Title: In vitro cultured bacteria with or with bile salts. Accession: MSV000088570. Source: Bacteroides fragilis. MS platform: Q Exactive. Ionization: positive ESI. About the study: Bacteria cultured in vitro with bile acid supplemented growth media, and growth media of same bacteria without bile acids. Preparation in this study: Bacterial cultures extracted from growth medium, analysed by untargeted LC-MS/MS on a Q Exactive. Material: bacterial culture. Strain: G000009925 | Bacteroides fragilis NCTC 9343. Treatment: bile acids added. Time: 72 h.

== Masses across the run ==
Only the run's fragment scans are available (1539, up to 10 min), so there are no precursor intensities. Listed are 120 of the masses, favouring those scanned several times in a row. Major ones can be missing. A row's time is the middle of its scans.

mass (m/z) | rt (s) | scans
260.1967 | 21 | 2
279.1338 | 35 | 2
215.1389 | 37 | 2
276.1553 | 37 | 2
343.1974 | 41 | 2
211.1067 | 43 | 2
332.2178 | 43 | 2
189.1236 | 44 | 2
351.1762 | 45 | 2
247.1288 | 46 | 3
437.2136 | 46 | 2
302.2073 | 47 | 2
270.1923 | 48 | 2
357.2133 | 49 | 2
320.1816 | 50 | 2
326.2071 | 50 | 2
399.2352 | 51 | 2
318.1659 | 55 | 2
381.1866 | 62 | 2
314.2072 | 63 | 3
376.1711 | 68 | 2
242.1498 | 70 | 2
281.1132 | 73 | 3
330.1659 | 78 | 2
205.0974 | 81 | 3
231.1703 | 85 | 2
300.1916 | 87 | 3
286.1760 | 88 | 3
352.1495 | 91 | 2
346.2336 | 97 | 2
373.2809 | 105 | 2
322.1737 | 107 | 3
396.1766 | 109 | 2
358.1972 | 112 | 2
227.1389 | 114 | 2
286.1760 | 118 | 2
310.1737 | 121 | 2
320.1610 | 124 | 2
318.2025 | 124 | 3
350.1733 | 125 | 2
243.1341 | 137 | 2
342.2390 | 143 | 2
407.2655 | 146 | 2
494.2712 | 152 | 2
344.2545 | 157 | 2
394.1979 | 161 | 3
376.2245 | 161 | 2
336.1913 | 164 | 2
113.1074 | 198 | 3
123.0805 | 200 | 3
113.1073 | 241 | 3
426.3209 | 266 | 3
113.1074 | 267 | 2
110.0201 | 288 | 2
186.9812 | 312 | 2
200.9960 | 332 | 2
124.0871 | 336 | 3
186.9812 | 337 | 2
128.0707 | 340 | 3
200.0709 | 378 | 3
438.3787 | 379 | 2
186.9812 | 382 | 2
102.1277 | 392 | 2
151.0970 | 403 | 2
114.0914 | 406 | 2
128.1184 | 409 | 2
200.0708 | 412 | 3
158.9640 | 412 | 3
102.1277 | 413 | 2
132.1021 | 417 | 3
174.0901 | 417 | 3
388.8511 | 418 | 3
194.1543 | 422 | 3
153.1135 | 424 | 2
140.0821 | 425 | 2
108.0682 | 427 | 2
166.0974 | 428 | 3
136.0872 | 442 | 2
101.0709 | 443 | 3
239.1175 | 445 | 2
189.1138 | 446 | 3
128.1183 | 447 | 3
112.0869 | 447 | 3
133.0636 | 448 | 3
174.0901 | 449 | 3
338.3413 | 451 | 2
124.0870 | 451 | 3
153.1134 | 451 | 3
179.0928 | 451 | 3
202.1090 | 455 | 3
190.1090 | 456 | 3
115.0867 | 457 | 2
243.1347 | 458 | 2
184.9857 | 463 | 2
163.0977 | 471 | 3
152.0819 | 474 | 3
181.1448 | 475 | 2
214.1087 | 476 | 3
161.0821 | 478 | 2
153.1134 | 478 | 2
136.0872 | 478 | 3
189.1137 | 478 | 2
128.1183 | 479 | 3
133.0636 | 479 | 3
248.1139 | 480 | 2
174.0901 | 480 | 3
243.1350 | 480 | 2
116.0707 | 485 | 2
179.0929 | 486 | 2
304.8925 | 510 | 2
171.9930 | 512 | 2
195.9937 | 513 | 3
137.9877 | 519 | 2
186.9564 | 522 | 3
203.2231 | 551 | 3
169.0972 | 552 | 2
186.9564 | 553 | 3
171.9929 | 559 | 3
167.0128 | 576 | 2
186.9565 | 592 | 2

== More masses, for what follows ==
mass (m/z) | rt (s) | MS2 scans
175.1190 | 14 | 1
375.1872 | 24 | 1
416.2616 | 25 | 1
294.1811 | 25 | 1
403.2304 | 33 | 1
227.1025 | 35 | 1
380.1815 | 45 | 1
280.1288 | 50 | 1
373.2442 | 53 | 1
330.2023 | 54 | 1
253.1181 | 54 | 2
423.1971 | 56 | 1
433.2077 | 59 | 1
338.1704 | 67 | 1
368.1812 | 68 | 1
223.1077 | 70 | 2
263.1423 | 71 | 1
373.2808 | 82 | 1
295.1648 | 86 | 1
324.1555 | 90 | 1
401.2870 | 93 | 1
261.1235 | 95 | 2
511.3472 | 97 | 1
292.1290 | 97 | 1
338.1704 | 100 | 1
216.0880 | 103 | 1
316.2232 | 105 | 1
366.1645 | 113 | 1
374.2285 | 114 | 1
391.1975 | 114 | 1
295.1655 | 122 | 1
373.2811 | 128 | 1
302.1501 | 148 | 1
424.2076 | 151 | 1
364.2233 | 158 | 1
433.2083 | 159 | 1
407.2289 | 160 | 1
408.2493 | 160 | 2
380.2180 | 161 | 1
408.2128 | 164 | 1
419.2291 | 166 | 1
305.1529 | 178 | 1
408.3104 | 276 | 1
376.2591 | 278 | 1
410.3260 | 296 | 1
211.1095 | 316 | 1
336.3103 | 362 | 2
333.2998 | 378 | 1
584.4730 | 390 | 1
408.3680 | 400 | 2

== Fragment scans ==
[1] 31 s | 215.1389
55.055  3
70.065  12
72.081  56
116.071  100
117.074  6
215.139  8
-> [M+H]+ of Valylproline (C10H18N2O3); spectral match. CC(C)C(N)C(=O)N1CCCC1C(=O)O.
Peaks:
  55.055: C4H7+
  70.065: C4H8N+ pyrrolinium (proline/pyrrolidine immonium)
  72.081: C4H10N+ valine immonium
  116.071: C5H10NO2+ (C5H9NO lost)
  215.139: precursor

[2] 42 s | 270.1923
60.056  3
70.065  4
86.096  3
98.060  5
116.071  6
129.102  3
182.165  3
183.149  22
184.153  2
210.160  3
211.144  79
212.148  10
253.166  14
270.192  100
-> Tentatively cyclo(L-Leu-Arg), CC(C)CC1NC(=O)C(CCCNC(=N)N)NC1=O or a related isomer (C12H23N5O2, [M+H]+).
Chance of each structure for C12H23N5O2 [M+H]+:
  cyclo(L-Leu-Arg), CC(C)CC1NC(=O)C(CCCNC(=N)N)NC1=O: 0.36
  CCC(C)C1NC(=O)C(CCCNC(=N)N)NC1=O (in silico): 0.08
  other: 0.56
Peaks:
  70.065: C4H8N+
  98.060: C5H8NO+
  116.071: C5H10NO2+
  183.149: C10H19N2O+ (C2H5N3O lost)
  211.144: C11H19N2O2+ (CH5N3 lost)
  253.166: C12H21N4O2+ (NH3 lost)
  270.192: precursor

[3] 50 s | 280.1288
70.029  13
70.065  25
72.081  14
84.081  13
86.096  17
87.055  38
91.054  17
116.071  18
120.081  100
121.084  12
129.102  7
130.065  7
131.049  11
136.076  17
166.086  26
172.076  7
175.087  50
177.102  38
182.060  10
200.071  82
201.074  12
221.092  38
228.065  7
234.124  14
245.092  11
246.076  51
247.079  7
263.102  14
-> Neutral formula C13H17N3O4 ([M+H]+); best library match asparaginyl-phenylalanine, SMILES NC(=O)CC(N)C(=O)NC(Cc1ccccc1)C(=O)O.
Peaks:
  70.029: C3H4NO+
  70.065: C4H8N+
  72.081: C4H10N+
  84.081: C5H10N+
  86.096: C5H12N+
  87.055: C3H7N2O+
  91.054: C7H7+ benzyl/tropylium
  120.081: C8H10N+ phenylalanine immonium
  130.065: C9H8N+
  131.049: C9H7O+
  166.086: C9H12NO2+
  172.076: C11H10NO+
  175.087: C10H11N2O+
  177.102: C10H13N2O+
  182.060: C12H8NO+
  200.071: C12H10NO2+
  221.092: C11H13N2O3+ (C2H5NO lost)
  234.124: C12H16N3O2+ (CH2O2 lost)
  245.092: C13H13N2O3+ (H2O + NH3 lost)
  263.102: C13H15N2O4+ (NH3 lost)

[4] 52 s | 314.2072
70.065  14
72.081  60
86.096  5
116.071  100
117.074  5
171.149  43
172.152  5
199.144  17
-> Tentatively Val-Val-Pro, CC(C)C(N)C(=O)NC(C(=O)N1CCCC1C(=O)O)C(C)C or a related isomer (C15H27N3O4, [M+H]+).
Peaks:
  70.065: C4H8N+
  72.081: C4H10N+
  86.096: C5H12N+
  116.071: C5H10NO2+
  171.149: C9H19N2O+
  199.144: C10H19N2O2+

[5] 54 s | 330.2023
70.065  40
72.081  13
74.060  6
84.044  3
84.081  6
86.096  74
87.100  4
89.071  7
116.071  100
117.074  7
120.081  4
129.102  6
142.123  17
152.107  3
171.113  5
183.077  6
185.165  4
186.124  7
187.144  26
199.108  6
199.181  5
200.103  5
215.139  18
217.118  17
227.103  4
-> Tentatively Ile-Thr-Pro, CCC(C)C(N)C(=O)NC(C(=O)N1CCCC1C(=O)O)C(C)O or a related isomer (C15H27N3O5, [M+H]+).
Chance of each structure for C15H27N3O5 [M+H]+:
  Ile-Thr-Pro, CCC(C)C(N)C(=O)NC(C(=O)N1CCCC1C(=O)O)C(C)O: 0.09
  Leu-Thr-Pro, CC(C)CC(N)C(=O)NC(C(=O)N1CCCC1C(=O)O)C(C)O: 0.07
  other: 0.84
Peaks:
  70.065: C4H8N+
  72.081: C4H10N+
  74.060: C3H8NO+
  84.081: C5H10N+
  86.096: C5H12N+
  89.071: C3H9N2O+
  116.071: C5H10NO2+
  129.102: C6H13N2O+
  142.123: C8H16NO+
  171.113: C8H15N2O2+
  183.077: C8H11N2O3+
  185.165: C10H21N2O+
  186.124: C8H16N3O2+
  187.144: C9H19N2O2+
  199.108: C9H15N2O3+
  199.181: C11H23N2O+
  200.103: C8H14N3O3+
  215.139: C10H19N2O3+
  217.118: C9H17N2O4+
  227.103: C10H15N2O4+

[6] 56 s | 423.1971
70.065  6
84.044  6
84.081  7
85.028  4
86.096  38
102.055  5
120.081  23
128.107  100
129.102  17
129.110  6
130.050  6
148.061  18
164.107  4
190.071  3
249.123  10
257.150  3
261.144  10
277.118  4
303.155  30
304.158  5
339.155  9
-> Tentatively N-Fructosyl isoleucylglutamate, CCC(C)C(NCC1(O)OCC(O)C(O)C1O)C(=O)NC(CCC(=O)O)C(=O)O or a related isomer (C17H30N2O10, [M+H]+). Likely class: Carboxylic acids and derivatives.
Chance of each structure for C17H30N2O10 [M+H]+:
  N-Fructosyl isoleucylglutamate, CCC(C)C(NCC1(O)OCC(O)C(O)C1O)C(=O)NC(CCC(=O)O)C(=O)O: 0.17
  other: 0.83
Peaks:
  70.065: C4H8N+
  84.044: C4H6NO+
  84.081: C5H10N+
  85.028: C4H5O2+
  86.096: C5H12N+
  102.055: C4H8NO2+
  120.081: C8H10N+
  128.107: C7H14NO+
  129.102: C6H13N2O+
  130.050: C5H8NO3+
  148.061: C5H10NO4+
  261.144: C11H21N2O5+
  303.155: C13H23N2O6+
  339.155: C16H23N2O6+

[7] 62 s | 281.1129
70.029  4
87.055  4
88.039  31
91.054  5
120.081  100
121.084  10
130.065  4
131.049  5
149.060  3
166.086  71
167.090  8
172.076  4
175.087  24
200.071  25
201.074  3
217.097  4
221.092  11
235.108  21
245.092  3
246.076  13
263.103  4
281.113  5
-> Putatively Asp-Phe (C13H16N2O5, [M+H]+): OC(=O)CC(N)C(O)=NC(Cc1ccccc1)C(=O)O.
Peaks:
  70.029: C3H4NO+
  88.039: C3H6NO2+
  91.054: C7H7+ benzyl/tropylium
  120.081: C8H10N+ phenylalanine immonium
  130.065: C9H8N+
  131.049: C9H7O+
  149.060: C9H9O2+
  166.086: C9H12NO2+
  172.076: C11H10NO+
  175.087: C10H11N2O+
  200.071: C12H10NO2+
  217.097: C12H13N2O2+ (CH2O2 + H2O lost)
  221.092: C11H13N2O3+ (C2H4O2 lost)
  235.108: C12H15N2O3+ (CH2O2 lost)
  245.092: C13H13N2O3+ (2 H2O lost)
  246.076: C13H12NO4+ (H2O + NH3 lost)
  263.103: C13H15N2O4+ (H2O lost)
  281.113: precursor

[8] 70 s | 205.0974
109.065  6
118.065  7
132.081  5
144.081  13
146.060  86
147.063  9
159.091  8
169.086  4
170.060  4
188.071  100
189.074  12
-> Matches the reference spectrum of Tryptophan. Formula C11H12N2O2, ion [M+H]+, structure NC(Cc1c[nH]c2ccccc12)C(=O)O. Alternative with the same formula: O=C(O)CNCc1c[nH]c2ccccc12.
Peaks:
  118.065: C8H8N+ (C3H5NO2 lost)
  132.081: C9H10N+ (C2H3NO2 lost)
  144.081: C10H10N+ (CH3NO2 lost)
  146.060: C9H8NO+ (C2H5NO lost)
  159.091: C10H11N2+ (CH2O2 lost)
  170.060: C11H8NO+ (H2O + NH3 lost)
  188.071: C11H10NO2+ (NH3 lost)

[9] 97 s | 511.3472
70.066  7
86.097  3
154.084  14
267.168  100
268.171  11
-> Tentatively Leucylleucine, CC(C)CC(N)C(=O)NC(CC(C)C)C(=O)O or a related isomer (C12H24N2O3, [2M+Na]+). Another ion of the same compound would help confirm this.
Peaks:
  70.066: C4H8N+
  154.084: C6H13NNaO2+
  267.168: C12H24N2NaO3+

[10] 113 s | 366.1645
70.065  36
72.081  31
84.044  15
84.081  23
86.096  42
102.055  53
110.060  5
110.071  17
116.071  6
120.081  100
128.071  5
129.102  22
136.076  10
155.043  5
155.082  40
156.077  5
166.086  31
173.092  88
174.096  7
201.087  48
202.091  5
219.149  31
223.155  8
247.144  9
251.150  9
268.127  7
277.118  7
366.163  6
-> Tentatively Glu-Ala-Phe, CC(NC(=O)C(N)CCC(=O)O)C(=O)NC(Cc1ccccc1)C(=O)O or a related isomer (C17H23N3O6, [M+H]+).
Chance of each structure for C17H23N3O6 [M+H]+:
  Glu-Ala-Phe, CC(NC(=O)C(N)CCC(=O)O)C(=O)NC(Cc1ccccc1)C(=O)O: 0.42
  other: 0.58
Peaks:
  70.065: C4H8N+
  72.081: C4H10N+
  84.044: C4H6NO+
  84.081: C5H10N+
  86.096: C5H12N+
  102.055: C4H8NO2+
  110.060: C6H8NO+
  110.071: C5H8N3+
  116.071: C5H10NO2+
  120.081: C8H10N+
  128.071: C6H10NO2+
  129.102: C6H13N2O+
  136.076: C8H10NO+
  155.082: C7H11N2O2+
  156.077: C6H10N3O2+
  166.086: C9H12NO2+
  173.092: C7H13N2O3+
  201.087: C8H13N2O4+
  219.149: C13H19N2O+
  247.144: C14H19N2O2+
  277.118: C14H17N2O4+ (C3H7NO2 lost)
  366.163: precursor

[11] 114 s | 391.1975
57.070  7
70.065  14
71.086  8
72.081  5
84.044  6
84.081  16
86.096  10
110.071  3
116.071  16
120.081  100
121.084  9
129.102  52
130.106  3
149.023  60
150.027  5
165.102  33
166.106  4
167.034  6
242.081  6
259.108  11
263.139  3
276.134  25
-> Tentatively Phe-Gln-Pro, NC(=O)CCC(NC(=O)C(N)Cc1ccccc1)C(=O)N1CCCC1C(=O)O or a related isomer (C19H26N4O5, [M+H]+).
Peaks:
  57.070: C4H9+
  70.065: C4H8N+
  71.086: C5H11+
  72.081: C4H10N+
  84.044: C4H6NO+
  84.081: C5H10N+
  86.096: C5H12N+
  116.071: C5H10NO2+
  120.081: C8H10N+
  129.102: C6H13N2O+
  149.023: C8H5O3+
  165.102: C9H13N2O+
  167.034: C8H7O4+
  242.081: C14H12NO3+
  259.108: C14H15N2O3+
  276.134: C14H18N3O3+

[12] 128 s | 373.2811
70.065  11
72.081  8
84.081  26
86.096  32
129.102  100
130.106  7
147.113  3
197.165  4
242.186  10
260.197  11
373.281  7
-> Tentatively Lys-Ile-Leu, CCC(C)C(NC(=O)C(N)CCCCN)C(=O)NC(CC(C)C)C(=O)O or a related isomer (C18H36N4O4, [M+H]+).
Peaks:
  70.065: C4H8N+
  72.081: C4H10N+
  84.081: C5H10N+
  86.096: C5H12N+
  129.102: C6H13N2O+
  197.165: C11H21N2O+
  242.186: C12H24N3O2+
  260.197: C12H26N3O3+
  373.281: precursor

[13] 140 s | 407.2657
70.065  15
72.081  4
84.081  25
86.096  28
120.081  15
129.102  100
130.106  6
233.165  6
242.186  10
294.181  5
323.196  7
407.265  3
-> Tentatively Ile-Lys-Phe, CCC(C)C(N)C(=O)NC(CCCCN)C(=O)NC(Cc1ccccc1)C(=O)O or a related isomer (C21H34N4O4, [M+H]+).
Peaks:
  70.065: C4H8N+
  72.081: C4H10N+
  84.081: C5H10N+
  86.096: C5H12N+
  120.081: C8H10N+
  129.102: C6H13N2O+
  233.165: C14H21N2O+
  242.186: C12H24N3O2+
  294.181: C15H24N3O3+
  323.196: C17H27N2O4+ (C4H8N2 lost)
  407.265: precursor

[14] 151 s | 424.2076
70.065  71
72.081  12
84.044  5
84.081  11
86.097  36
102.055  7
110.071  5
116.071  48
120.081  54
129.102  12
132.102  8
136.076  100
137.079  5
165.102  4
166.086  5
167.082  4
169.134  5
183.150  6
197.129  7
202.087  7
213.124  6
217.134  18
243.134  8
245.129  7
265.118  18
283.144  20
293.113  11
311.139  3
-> Tentatively Tyr-Ile-Glu, CCC(C)C(NC(=O)C(N)Cc1ccc(O)cc1)C(=O)NC(CCC(=O)O)C(=O)O or a related isomer (C20H29N3O7, [M+H]+).
Peaks:
  70.065: C4H8N+
  72.081: C4H10N+
  84.044: C4H6NO+
  84.081: C5H10N+
  86.097: C5H12N+
  102.055: C4H8NO2+
  110.071: C5H8N3+
  116.071: C5H10NO2+
  120.081: C8H10N+
  129.102: C6H13N2O+
  132.102: C6H14NO2+
  136.076: C8H10NO+
  165.102: C9H13N2O+
  166.086: C9H12NO2+
  167.082: C8H11N2O2+
  169.134: C9H17N2O+
  183.150: C10H19N2O+
  197.129: C10H17N2O2+
  202.087: C12H12NO2+
  213.124: C10H17N2O3+
  217.134: C13H17N2O+
  243.134: C11H19N2O4+
  245.129: C14H17N2O2+
  265.118: C13H17N2O4+
  283.144: C17H19N2O2+
  293.113: C14H17N2O5+

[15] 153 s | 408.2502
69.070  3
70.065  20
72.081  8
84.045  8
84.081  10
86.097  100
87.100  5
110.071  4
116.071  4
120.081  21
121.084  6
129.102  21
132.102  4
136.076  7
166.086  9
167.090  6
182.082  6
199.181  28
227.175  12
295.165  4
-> Tentatively Leu-Ile-Tyr, CCC(C)C(NC(=O)C(N)CC(C)C)C(=O)NC(Cc1ccc(O)cc1)C(=O)O or a related isomer (C21H33N3O5, [M+H]+).
Chance of each structure for C21H33N3O5 [M+H]+:
  Leu-Ile-Tyr, CCC(C)C(NC(=O)C(N)CC(C)C)C(=O)NC(Cc1ccc(O)cc1)C(=O)O: 0.05
  Leu-Leu-Tyr, CC(C)CC(N)C(=O)NC(CC(C)C)C(=O)NC(Cc1ccc(O)cc1)C(=O)O: 0.05
  Ile-Ile-Tyr, CCC(C)C(N)C(=O)NC(C(=O)NC(Cc1ccc(O)cc1)C(=O)O)C(C)CC: 0.03
  Ile-Leu-Tyr, CCC(C)C(N)C(=O)NC(CC(C)C)C(=O)NC(Cc1ccc(O)cc1)C(=O)O: 0.03
  other: 0.84
Peaks:
  70.065: C4H8N+
  72.081: C4H10N+
  84.045: C4H6NO+
  84.081: C5H10N+
  86.097: C5H12N+
  120.081: C8H10N+
  129.102: C6H13N2O+
  136.076: C8H10NO+
  166.086: C9H12NO2+
  182.082: C9H12NO3+
  199.181: C11H23N2O+
  227.175: C12H23N2O2+
  295.165: C15H23N2O4+

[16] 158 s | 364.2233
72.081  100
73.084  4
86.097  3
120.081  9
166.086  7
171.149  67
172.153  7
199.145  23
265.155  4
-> [M+H]+ of C19H29N3O4; probably Val-Val-Phe, CC(C)C(N)C(=O)NC(C(=O)NC(Cc1ccccc1)C(=O)O)C(C)C or a near isomer.
Peaks:
  72.081: C4H10N+
  120.081: C8H10N+
  166.086: C9H12NO2+
  171.149: C9H19N2O+
  199.145: C10H19N2O2+

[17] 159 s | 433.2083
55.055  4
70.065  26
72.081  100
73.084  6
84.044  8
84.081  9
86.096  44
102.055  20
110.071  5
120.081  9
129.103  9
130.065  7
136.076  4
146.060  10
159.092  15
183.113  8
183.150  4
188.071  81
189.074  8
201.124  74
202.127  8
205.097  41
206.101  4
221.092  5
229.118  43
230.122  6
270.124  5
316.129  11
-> Tentatively CC(C)C(N)C(=O)NC(CCC(=O)O)C(=O)NC(Cc1c[nH]c2ccccc12)C(=O)O or a related isomer (C21H28N4O6, [M+H]+).
Chance of each structure for C21H28N4O6 [M+H]+:
  CC(C)C(N)C(=O)NC(CCC(=O)O)C(=O)NC(Cc1c[nH]c2ccccc12)C(=O)O: 0.34
  CC(C)C(NC(=O)C(N)CCC(=O)O)C(=O)NC(Cc1c[nH]c2ccccc12)C(=O)O: 0.07
  other: 0.59
Peaks:
  70.065: C4H8N+
  72.081: C4H10N+
  84.044: C4H6NO+
  84.081: C5H10N+
  86.096: C5H12N+
  102.055: C4H8NO2+
  110.071: C5H8N3+
  120.081: C8H10N+
  129.103: C6H13N2O+
  130.065: C9H8N+
  136.076: C8H10NO+
  146.060: C9H8NO+
  159.092: C10H11N2+
  183.113: C9H15N2O2+
  183.150: C10H19N2O+
  188.071: C11H10NO2+
  201.124: C9H17N2O3+
  205.097: C11H13N2O2+
  221.092: C11H13N2O3+
  229.118: C10H17N2O4+
  270.124: C15H16N3O2+
  316.129: C16H18N3O4+

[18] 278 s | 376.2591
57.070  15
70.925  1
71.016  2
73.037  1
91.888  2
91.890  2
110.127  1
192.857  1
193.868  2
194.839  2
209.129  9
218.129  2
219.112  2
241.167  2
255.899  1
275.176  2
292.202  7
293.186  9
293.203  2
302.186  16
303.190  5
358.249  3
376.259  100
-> Likely CC(C)(C)C(=O)Nc1cc(NC(=O)C(C)(C)C)cc(NC(=O)C(C)(C)C)c1 (C21H33N3O3, [M+H]+).
Chance of each structure for C21H33N3O3 [M+H]+:
  CC(C)(C)C(=O)Nc1cc(NC(=O)C(C)(C)C)cc(NC(=O)C(C)(C)C)c1: 0.74
  other: 0.26
Peaks:
  57.070: C4H9+
  209.129: C11H17N2O2+
  218.129: C12H16N3O+
  275.176: C16H23N2O2+
  292.202: C16H26N3O2+ (C5H8O lost)
  293.186: C16H25N2O3+ (C5H9N lost)
  302.186: C17H24N3O2+ (C4H10O lost)
  358.249: C21H32N3O2+ (H2O lost)
  376.259: precursor

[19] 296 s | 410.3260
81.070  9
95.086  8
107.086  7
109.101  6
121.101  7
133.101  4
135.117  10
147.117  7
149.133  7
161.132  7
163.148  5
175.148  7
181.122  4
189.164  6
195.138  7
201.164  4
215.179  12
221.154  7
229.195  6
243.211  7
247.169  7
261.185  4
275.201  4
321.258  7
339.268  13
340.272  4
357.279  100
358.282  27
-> C24H40O4, seen as [M+NH4]+. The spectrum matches Deoxycholic acid, C12(C)CCC(O)CC1CCC1C2CC(O)C2(C)C(C(C)CCC(=O)O)CCC12 (MSI level 2). Could also be ChenoDeoxyCholic acid (CC(CCC(=O)O)C1CCC2C3C(O)CC4CC(O)CCC4(C)C3CCC12C).
Peaks:
  81.070: C6H9+
  95.086: C7H11+
  107.086: C8H11+
  109.101: C8H13+
  121.101: C9H13+
  133.101: C10H13+
  135.117: C10H15+
  147.117: C11H15+
  149.133: C11H17+
  161.132: C12H17+
  163.148: C12H19+
  175.148: C13H19+
  181.122: C11H17O2+
  189.164: C14H21+
  195.138: C12H19O2+
  201.164: C15H21+
  215.179: C16H23+
  221.154: C14H21O2+
  321.258: C24H33+
  339.268: C24H35O+
  357.279: C24H37O2+ (2 H2O + NH3 lost)

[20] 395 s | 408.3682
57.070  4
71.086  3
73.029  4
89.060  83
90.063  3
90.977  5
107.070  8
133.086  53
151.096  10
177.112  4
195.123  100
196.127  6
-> Tentatively 2-[2-[2-(2-tetradecoxyethoxy)ethoxy]ethoxy]ethanol, CCCCCCCCCCCCCCOCCOCCOCCOCCO or a related isomer (C22H46O5, [M+NH4]+).
Peaks:
  57.070: C4H9+
  107.070: C4H11O3+
  151.096: C6H15O4+
  195.123: C8H19O5+

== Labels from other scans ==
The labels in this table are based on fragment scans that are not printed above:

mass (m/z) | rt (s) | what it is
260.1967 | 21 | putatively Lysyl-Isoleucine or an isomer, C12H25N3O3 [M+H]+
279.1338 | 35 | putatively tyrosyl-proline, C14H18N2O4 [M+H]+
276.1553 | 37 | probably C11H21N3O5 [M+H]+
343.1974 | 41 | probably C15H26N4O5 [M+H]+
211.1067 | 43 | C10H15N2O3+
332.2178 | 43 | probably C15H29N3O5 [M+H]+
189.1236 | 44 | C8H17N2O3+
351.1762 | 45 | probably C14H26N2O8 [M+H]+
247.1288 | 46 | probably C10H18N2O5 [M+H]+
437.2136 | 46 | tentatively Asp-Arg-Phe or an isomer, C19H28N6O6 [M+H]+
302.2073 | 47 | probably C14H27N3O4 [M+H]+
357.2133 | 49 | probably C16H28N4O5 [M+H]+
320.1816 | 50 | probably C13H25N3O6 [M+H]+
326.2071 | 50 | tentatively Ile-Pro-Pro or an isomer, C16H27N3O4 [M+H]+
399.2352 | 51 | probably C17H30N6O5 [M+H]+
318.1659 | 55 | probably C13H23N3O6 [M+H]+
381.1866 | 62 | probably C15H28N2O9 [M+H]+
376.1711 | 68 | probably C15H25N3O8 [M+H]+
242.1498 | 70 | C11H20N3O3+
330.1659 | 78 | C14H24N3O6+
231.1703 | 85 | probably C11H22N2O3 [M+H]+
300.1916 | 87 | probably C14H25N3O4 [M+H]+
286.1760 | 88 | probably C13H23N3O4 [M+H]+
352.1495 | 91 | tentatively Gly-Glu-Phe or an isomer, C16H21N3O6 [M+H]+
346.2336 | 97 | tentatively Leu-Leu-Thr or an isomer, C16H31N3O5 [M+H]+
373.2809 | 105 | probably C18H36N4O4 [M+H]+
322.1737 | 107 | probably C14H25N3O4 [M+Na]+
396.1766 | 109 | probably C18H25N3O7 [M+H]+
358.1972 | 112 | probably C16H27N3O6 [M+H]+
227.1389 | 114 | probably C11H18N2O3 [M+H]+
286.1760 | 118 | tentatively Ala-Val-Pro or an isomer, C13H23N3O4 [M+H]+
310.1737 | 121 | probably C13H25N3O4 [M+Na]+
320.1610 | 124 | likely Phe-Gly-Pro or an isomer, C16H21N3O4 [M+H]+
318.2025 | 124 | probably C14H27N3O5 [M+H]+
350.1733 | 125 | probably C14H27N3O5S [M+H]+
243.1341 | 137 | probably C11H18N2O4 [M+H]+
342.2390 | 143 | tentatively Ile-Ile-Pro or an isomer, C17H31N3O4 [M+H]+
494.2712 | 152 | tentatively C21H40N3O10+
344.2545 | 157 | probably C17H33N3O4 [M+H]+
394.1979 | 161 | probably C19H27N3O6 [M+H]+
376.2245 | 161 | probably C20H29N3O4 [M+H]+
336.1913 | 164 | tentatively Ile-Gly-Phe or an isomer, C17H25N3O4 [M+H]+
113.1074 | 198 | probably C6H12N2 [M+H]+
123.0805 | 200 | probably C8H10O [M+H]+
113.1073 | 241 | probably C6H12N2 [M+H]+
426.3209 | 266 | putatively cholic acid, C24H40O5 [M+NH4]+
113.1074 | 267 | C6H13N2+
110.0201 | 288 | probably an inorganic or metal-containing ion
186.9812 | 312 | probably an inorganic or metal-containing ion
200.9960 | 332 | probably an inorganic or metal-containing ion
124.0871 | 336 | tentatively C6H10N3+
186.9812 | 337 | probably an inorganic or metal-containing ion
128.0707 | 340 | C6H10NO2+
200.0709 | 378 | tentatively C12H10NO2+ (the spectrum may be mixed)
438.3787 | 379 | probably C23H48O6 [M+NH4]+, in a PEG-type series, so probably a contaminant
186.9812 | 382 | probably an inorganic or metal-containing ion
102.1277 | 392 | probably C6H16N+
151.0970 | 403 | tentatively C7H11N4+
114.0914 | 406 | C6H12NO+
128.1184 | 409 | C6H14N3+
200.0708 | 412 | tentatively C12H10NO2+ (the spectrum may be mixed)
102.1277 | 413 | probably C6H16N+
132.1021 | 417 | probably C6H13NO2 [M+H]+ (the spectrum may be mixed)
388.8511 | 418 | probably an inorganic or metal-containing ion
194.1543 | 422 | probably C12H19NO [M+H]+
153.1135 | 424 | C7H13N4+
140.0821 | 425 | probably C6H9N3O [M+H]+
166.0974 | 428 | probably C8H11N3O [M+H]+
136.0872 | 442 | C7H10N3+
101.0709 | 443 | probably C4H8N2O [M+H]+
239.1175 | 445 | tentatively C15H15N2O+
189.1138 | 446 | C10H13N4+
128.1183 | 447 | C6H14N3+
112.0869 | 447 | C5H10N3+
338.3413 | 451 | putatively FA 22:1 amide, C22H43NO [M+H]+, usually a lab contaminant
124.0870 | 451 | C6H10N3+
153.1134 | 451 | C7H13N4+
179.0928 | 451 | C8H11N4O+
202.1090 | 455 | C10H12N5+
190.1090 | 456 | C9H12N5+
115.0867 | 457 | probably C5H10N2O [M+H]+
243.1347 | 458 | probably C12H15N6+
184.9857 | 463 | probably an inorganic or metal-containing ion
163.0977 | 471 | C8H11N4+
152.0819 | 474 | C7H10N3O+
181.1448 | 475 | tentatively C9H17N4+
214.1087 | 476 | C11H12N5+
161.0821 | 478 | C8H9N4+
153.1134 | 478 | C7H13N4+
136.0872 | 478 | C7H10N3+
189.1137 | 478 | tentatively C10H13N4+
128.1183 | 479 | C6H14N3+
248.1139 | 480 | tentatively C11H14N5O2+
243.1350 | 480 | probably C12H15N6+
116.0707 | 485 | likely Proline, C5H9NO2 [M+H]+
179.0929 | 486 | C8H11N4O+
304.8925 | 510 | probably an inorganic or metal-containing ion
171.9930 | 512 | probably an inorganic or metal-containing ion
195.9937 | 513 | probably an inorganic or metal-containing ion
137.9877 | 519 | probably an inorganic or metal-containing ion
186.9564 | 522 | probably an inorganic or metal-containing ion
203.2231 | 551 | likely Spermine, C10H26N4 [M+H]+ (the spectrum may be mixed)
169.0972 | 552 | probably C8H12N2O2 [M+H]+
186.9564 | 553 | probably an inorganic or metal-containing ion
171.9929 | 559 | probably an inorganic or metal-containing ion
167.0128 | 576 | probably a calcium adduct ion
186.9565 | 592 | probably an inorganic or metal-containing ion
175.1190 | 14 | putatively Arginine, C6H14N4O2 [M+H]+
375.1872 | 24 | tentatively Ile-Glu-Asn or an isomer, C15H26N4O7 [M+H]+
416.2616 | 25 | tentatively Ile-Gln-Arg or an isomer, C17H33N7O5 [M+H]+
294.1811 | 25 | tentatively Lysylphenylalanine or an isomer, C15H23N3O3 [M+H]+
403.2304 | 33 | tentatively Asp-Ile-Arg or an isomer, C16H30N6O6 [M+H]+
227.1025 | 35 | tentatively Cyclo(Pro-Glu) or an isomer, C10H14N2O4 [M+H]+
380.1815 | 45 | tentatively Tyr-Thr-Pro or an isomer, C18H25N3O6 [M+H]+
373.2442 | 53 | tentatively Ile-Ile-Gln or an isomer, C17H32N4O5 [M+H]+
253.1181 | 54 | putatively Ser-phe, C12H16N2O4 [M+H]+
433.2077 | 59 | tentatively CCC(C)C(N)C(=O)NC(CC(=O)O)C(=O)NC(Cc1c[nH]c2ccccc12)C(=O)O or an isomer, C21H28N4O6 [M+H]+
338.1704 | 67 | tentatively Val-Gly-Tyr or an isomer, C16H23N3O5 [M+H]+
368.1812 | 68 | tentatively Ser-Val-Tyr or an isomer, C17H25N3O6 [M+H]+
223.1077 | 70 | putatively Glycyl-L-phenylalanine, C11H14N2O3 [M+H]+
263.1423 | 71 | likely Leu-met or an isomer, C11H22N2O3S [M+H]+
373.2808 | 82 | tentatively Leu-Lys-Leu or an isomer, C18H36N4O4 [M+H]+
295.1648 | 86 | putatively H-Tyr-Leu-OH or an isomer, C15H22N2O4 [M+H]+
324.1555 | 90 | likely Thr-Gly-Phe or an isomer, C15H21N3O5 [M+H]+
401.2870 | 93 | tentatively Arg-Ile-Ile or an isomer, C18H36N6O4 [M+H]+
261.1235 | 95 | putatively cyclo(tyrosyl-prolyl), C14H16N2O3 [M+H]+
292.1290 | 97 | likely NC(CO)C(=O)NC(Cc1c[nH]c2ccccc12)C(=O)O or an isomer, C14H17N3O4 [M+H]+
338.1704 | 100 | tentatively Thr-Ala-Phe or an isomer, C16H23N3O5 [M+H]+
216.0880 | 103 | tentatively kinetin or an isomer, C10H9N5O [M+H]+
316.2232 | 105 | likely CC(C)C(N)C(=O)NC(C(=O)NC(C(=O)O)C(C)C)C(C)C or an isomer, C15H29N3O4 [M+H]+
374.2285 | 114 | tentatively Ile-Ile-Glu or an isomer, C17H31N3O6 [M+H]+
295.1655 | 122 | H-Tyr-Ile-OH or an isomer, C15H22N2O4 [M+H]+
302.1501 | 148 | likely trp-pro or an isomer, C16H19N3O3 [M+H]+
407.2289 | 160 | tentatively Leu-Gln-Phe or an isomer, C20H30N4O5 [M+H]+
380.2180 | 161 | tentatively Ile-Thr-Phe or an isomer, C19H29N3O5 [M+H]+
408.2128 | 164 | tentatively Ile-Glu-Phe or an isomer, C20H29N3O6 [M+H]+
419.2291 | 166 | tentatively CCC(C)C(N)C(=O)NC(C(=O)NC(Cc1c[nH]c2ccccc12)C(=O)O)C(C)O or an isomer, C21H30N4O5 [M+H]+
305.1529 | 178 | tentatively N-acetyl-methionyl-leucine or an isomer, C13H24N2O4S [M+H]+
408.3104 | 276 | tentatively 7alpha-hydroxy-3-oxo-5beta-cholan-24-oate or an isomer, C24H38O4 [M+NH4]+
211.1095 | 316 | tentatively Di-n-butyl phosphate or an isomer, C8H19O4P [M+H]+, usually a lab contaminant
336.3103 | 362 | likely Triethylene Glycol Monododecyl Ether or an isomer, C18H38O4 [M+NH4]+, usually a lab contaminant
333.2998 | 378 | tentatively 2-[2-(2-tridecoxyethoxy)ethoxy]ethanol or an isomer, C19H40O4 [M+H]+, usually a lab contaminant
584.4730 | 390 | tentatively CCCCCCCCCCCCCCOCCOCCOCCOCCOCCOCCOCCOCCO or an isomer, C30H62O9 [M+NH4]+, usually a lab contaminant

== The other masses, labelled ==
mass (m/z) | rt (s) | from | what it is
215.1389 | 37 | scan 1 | putatively Valylproline, C10H18N2O3 [M+H]+
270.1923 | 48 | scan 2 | tentatively cyclo(L-Leu-Arg) or an isomer, C12H23N5O2 [M+H]+
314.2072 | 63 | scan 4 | tentatively Val-Val-Pro or an isomer, C15H27N3O4 [M+H]+
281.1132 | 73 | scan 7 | putatively Asp-Phe, C13H16N2O5 [M+H]+
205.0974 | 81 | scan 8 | putatively Tryptophan or an isomer, C11H12N2O2 [M+H]+
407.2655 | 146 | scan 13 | tentatively Ile-Lys-Phe or an isomer, C21H34N4O4 [M+H]+
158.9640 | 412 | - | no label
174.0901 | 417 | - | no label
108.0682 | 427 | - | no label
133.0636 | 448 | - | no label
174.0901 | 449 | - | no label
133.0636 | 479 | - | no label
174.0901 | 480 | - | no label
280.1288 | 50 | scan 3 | putatively asparaginyl-phenylalanine, C13H17N3O4 [M+H]+
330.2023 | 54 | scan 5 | tentatively Ile-Thr-Pro or an isomer, C15H27N3O5 [M+H]+
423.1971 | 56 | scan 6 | tentatively N-Fructosyl isoleucylglutamate or an isomer, C17H30N2O10 [M+H]+
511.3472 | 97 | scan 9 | tentatively Leucylleucine or an isomer, C12H24N2O3 [2M+Na]+
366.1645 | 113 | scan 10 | tentatively Glu-Ala-Phe or an isomer, C17H23N3O6 [M+H]+
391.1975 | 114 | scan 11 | tentatively Phe-Gln-Pro or an isomer, C19H26N4O5 [M+H]+
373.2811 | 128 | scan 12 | tentatively Lys-Ile-Leu or an isomer, C18H36N4O4 [M+H]+
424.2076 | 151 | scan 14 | tentatively Tyr-Ile-Glu or an isomer, C20H29N3O7 [M+H]+
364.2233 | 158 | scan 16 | likely Val-Val-Phe or an isomer, C19H29N3O4 [M+H]+
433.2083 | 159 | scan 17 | tentatively CC(C)C(N)C(=O)NC(CCC(=O)O)C(=O)NC(Cc1c[nH]c2ccccc12)C(=O)O or an isomer, C21H28N4O6 [M+H]+
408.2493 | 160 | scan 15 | tentatively Leu-Ile-Tyr or an isomer, C21H33N3O5 [M+H]+
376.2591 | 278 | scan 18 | likely CC(C)(C)C(=O)Nc1cc(NC(=O)C(C)(C)C)cc(NC(=O)C(C)(C)C)c1, C21H33N3O3 [M+H]+, usually a lab contaminant
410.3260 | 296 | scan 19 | putatively Deoxycholic acid or an isomer, C24H40O4 [M+NH4]+
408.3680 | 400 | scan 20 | tentatively 2-[2-[2-(2-tetradecoxyethoxy)ethoxy]ethoxy]ethanol or an isomer, C22H46O5 [M+NH4]+, usually a lab contaminant

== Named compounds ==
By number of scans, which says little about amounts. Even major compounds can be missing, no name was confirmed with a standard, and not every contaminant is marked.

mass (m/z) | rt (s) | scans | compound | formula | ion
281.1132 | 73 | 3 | putatively Asp-Phe | C13H16N2O5 | [M+H]+
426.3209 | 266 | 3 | putatively cholic acid | C24H40O5 | [M+NH4]+
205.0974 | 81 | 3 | putatively Tryptophan or an isomer | C11H12N2O2 | [M+H]+
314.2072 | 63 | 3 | tentatively Val-Val-Pro or an isomer | C15H27N3O4 | [M+H]+
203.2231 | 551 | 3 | likely Spermine (the spectrum may be mixed) | C10H26N4 | [M+H]+
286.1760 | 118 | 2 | tentatively Ala-Val-Pro or an isomer | C13H23N3O4 | [M+H]+
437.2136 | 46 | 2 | tentatively Asp-Arg-Phe or an isomer | C19H28N6O6 | [M+H]+
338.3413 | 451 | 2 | putatively FA 22:1 amide, usually a lab contaminant | C22H43NO | [M+H]+
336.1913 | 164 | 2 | tentatively Ile-Gly-Phe or an isomer | C17H25N3O4 | [M+H]+
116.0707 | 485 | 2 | likely Proline | C5H9NO2 | [M+H]+
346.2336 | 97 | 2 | tentatively Leu-Leu-Thr or an isomer | C16H31N3O5 | [M+H]+
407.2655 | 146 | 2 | tentatively Ile-Lys-Phe or an isomer | C21H34N4O4 | [M+H]+
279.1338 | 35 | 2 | putatively tyrosyl-proline | C14H18N2O4 | [M+H]+
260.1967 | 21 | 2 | putatively Lysyl-Isoleucine or an isomer | C12H25N3O3 | [M+H]+
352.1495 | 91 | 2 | tentatively Gly-Glu-Phe or an isomer | C16H21N3O6 | [M+H]+
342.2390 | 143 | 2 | tentatively Ile-Ile-Pro or an isomer | C17H31N3O4 | [M+H]+
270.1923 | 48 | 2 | tentatively cyclo(L-Leu-Arg) or an isomer | C12H23N5O2 | [M+H]+
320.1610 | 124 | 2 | likely Phe-Gly-Pro or an isomer | C16H21N3O4 | [M+H]+
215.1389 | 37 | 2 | putatively Valylproline | C10H18N2O3 | [M+H]+
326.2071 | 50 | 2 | tentatively Ile-Pro-Pro or an isomer | C16H27N3O4 | [M+H]+
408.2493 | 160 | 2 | tentatively Leu-Ile-Tyr or an isomer | C21H33N3O5 | [M+H]+
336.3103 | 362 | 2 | likely Triethylene Glycol Monododecyl Ether or an isomer, usually a lab contaminant | C18H38O4 | [M+NH4]+
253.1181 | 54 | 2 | putatively Ser-phe | C12H16N2O4 | [M+H]+
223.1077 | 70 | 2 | putatively Glycyl-L-phenylalanine | C11H14N2O3 | [M+H]+
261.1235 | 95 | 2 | putatively cyclo(tyrosyl-prolyl) | C14H16N2O3 | [M+H]+
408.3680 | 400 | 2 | tentatively 2-[2-[2-(2-tetradecoxyethoxy)ethoxy]ethoxy]ethanol or an isomer, usually a lab contaminant | C22H46O5 | [M+NH4]+
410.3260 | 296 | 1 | putatively Deoxycholic acid or an isomer | C24H40O4 | [M+NH4]+
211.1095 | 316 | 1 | tentatively Di-n-butyl phosphate or an isomer, usually a lab contaminant | C8H19O4P | [M+H]+
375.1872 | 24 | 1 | tentatively Ile-Glu-Asn or an isomer | C15H26N4O7 | [M+H]+
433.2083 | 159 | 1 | tentatively CC(C)C(N)C(=O)NC(CCC(=O)O)C(=O)NC(Cc1c[nH]c2ccccc12)C(=O)O or an isomer | C21H28N4O6 | [M+H]+
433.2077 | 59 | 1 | tentatively CCC(C)C(N)C(=O)NC(CC(=O)O)C(=O)NC(Cc1c[nH]c2ccccc12)C(=O)O or an isomer | C21H28N4O6 | [M+H]+
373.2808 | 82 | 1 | tentatively Leu-Lys-Leu or an isomer | C18H36N4O4 | [M+H]+
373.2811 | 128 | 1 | tentatively Lys-Ile-Leu or an isomer | C18H36N4O4 | [M+H]+
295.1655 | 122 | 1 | H-Tyr-Ile-OH or an isomer | C15H22N2O4 | [M+H]+
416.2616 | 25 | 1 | tentatively Ile-Gln-Arg or an isomer | C17H33N7O5 | [M+H]+
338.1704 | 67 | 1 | tentatively Val-Gly-Tyr or an isomer | C16H23N3O5 | [M+H]+
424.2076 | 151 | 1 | tentatively Tyr-Ile-Glu or an isomer | C20H29N3O7 | [M+H]+
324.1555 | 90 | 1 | likely Thr-Gly-Phe or an isomer | C15H21N3O5 | [M+H]+
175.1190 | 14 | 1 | putatively Arginine | C6H14N4O2 | [M+H]+
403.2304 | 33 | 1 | tentatively Asp-Ile-Arg or an isomer | C16H30N6O6 | [M+H]+
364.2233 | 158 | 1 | likely Val-Val-Phe or an isomer | C19H29N3O4 | [M+H]+
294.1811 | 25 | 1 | tentatively Lysylphenylalanine or an isomer | C15H23N3O3 | [M+H]+
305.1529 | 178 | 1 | tentatively N-acetyl-methionyl-leucine or an isomer | C13H24N2O4S | [M+H]+
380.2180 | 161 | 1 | tentatively Ile-Thr-Phe or an isomer | C19H29N3O5 | [M+H]+
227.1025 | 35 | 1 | tentatively Cyclo(Pro-Glu) or an isomer | C10H14N2O4 | [M+H]+
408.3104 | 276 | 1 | tentatively 7alpha-hydroxy-3-oxo-5beta-cholan-24-oate or an isomer | C24H38O4 | [M+NH4]+
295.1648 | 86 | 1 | putatively H-Tyr-Leu-OH or an isomer | C15H22N2O4 | [M+H]+
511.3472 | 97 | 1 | tentatively Leucylleucine or an isomer | C12H24N2O3 | [2M+Na]+
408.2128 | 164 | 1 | tentatively Ile-Glu-Phe or an isomer | C20H29N3O6 | [M+H]+
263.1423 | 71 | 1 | likely Leu-met or an isomer | C11H22N2O3S | [M+H]+
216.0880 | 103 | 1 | tentatively kinetin or an isomer | C10H9N5O | [M+H]+
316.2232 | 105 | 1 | likely CC(C)C(N)C(=O)NC(C(=O)NC(C(=O)O)C(C)C)C(C)C or an isomer | C15H29N3O4 | [M+H]+
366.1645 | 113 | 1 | tentatively Glu-Ala-Phe or an isomer | C17H23N3O6 | [M+H]+
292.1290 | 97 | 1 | likely NC(CO)C(=O)NC(Cc1c[nH]c2ccccc12)C(=O)O or an isomer | C14H17N3O4 | [M+H]+
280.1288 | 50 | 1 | putatively asparaginyl-phenylalanine | C13H17N3O4 | [M+H]+
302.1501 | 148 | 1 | likely trp-pro or an isomer | C16H19N3O3 | [M+H]+
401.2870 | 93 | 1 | tentatively Arg-Ile-Ile or an isomer | C18H36N6O4 | [M+H]+
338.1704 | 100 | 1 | tentatively Thr-Ala-Phe or an isomer | C16H23N3O5 | [M+H]+
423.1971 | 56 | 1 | tentatively N-Fructosyl isoleucylglutamate or an isomer | C17H30N2O10 | [M+H]+
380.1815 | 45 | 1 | tentatively Tyr-Thr-Pro or an isomer | C18H25N3O6 | [M+H]+
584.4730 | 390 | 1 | tentatively CCCCCCCCCCCCCCOCCOCCOCCOCCOCCOCCOCCOCCO or an isomer, usually a lab contaminant | C30H62O9 | [M+NH4]+
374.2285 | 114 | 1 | tentatively Ile-Ile-Glu or an isomer | C17H31N3O6 | [M+H]+
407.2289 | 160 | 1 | tentatively Leu-Gln-Phe or an isomer | C20H30N4O5 | [M+H]+
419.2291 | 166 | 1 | tentatively CCC(C)C(N)C(=O)NC(C(=O)NC(Cc1c[nH]c2ccccc12)C(=O)O)C(C)O or an isomer | C21H30N4O5 | [M+H]+
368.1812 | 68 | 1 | tentatively Ser-Val-Tyr or an isomer | C17H25N3O6 | [M+H]+
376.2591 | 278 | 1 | likely CC(C)(C)C(=O)Nc1cc(NC(=O)C(C)(C)C)cc(NC(=O)C(C)(C)C)c1, usually a lab contaminant | C21H33N3O3 | [M+H]+
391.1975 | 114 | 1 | tentatively Phe-Gln-Pro or an isomer | C19H26N4O5 | [M+H]+
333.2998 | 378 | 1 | tentatively 2-[2-(2-tridecoxyethoxy)ethoxy]ethanol or an isomer, usually a lab contaminant | C19H40O4 | [M+H]+
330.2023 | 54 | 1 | tentatively Ile-Thr-Pro or an isomer | C15H27N3O5 | [M+H]+
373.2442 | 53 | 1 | tentatively Ile-Ile-Gln or an isomer | C17H32N4O5 | [M+H]+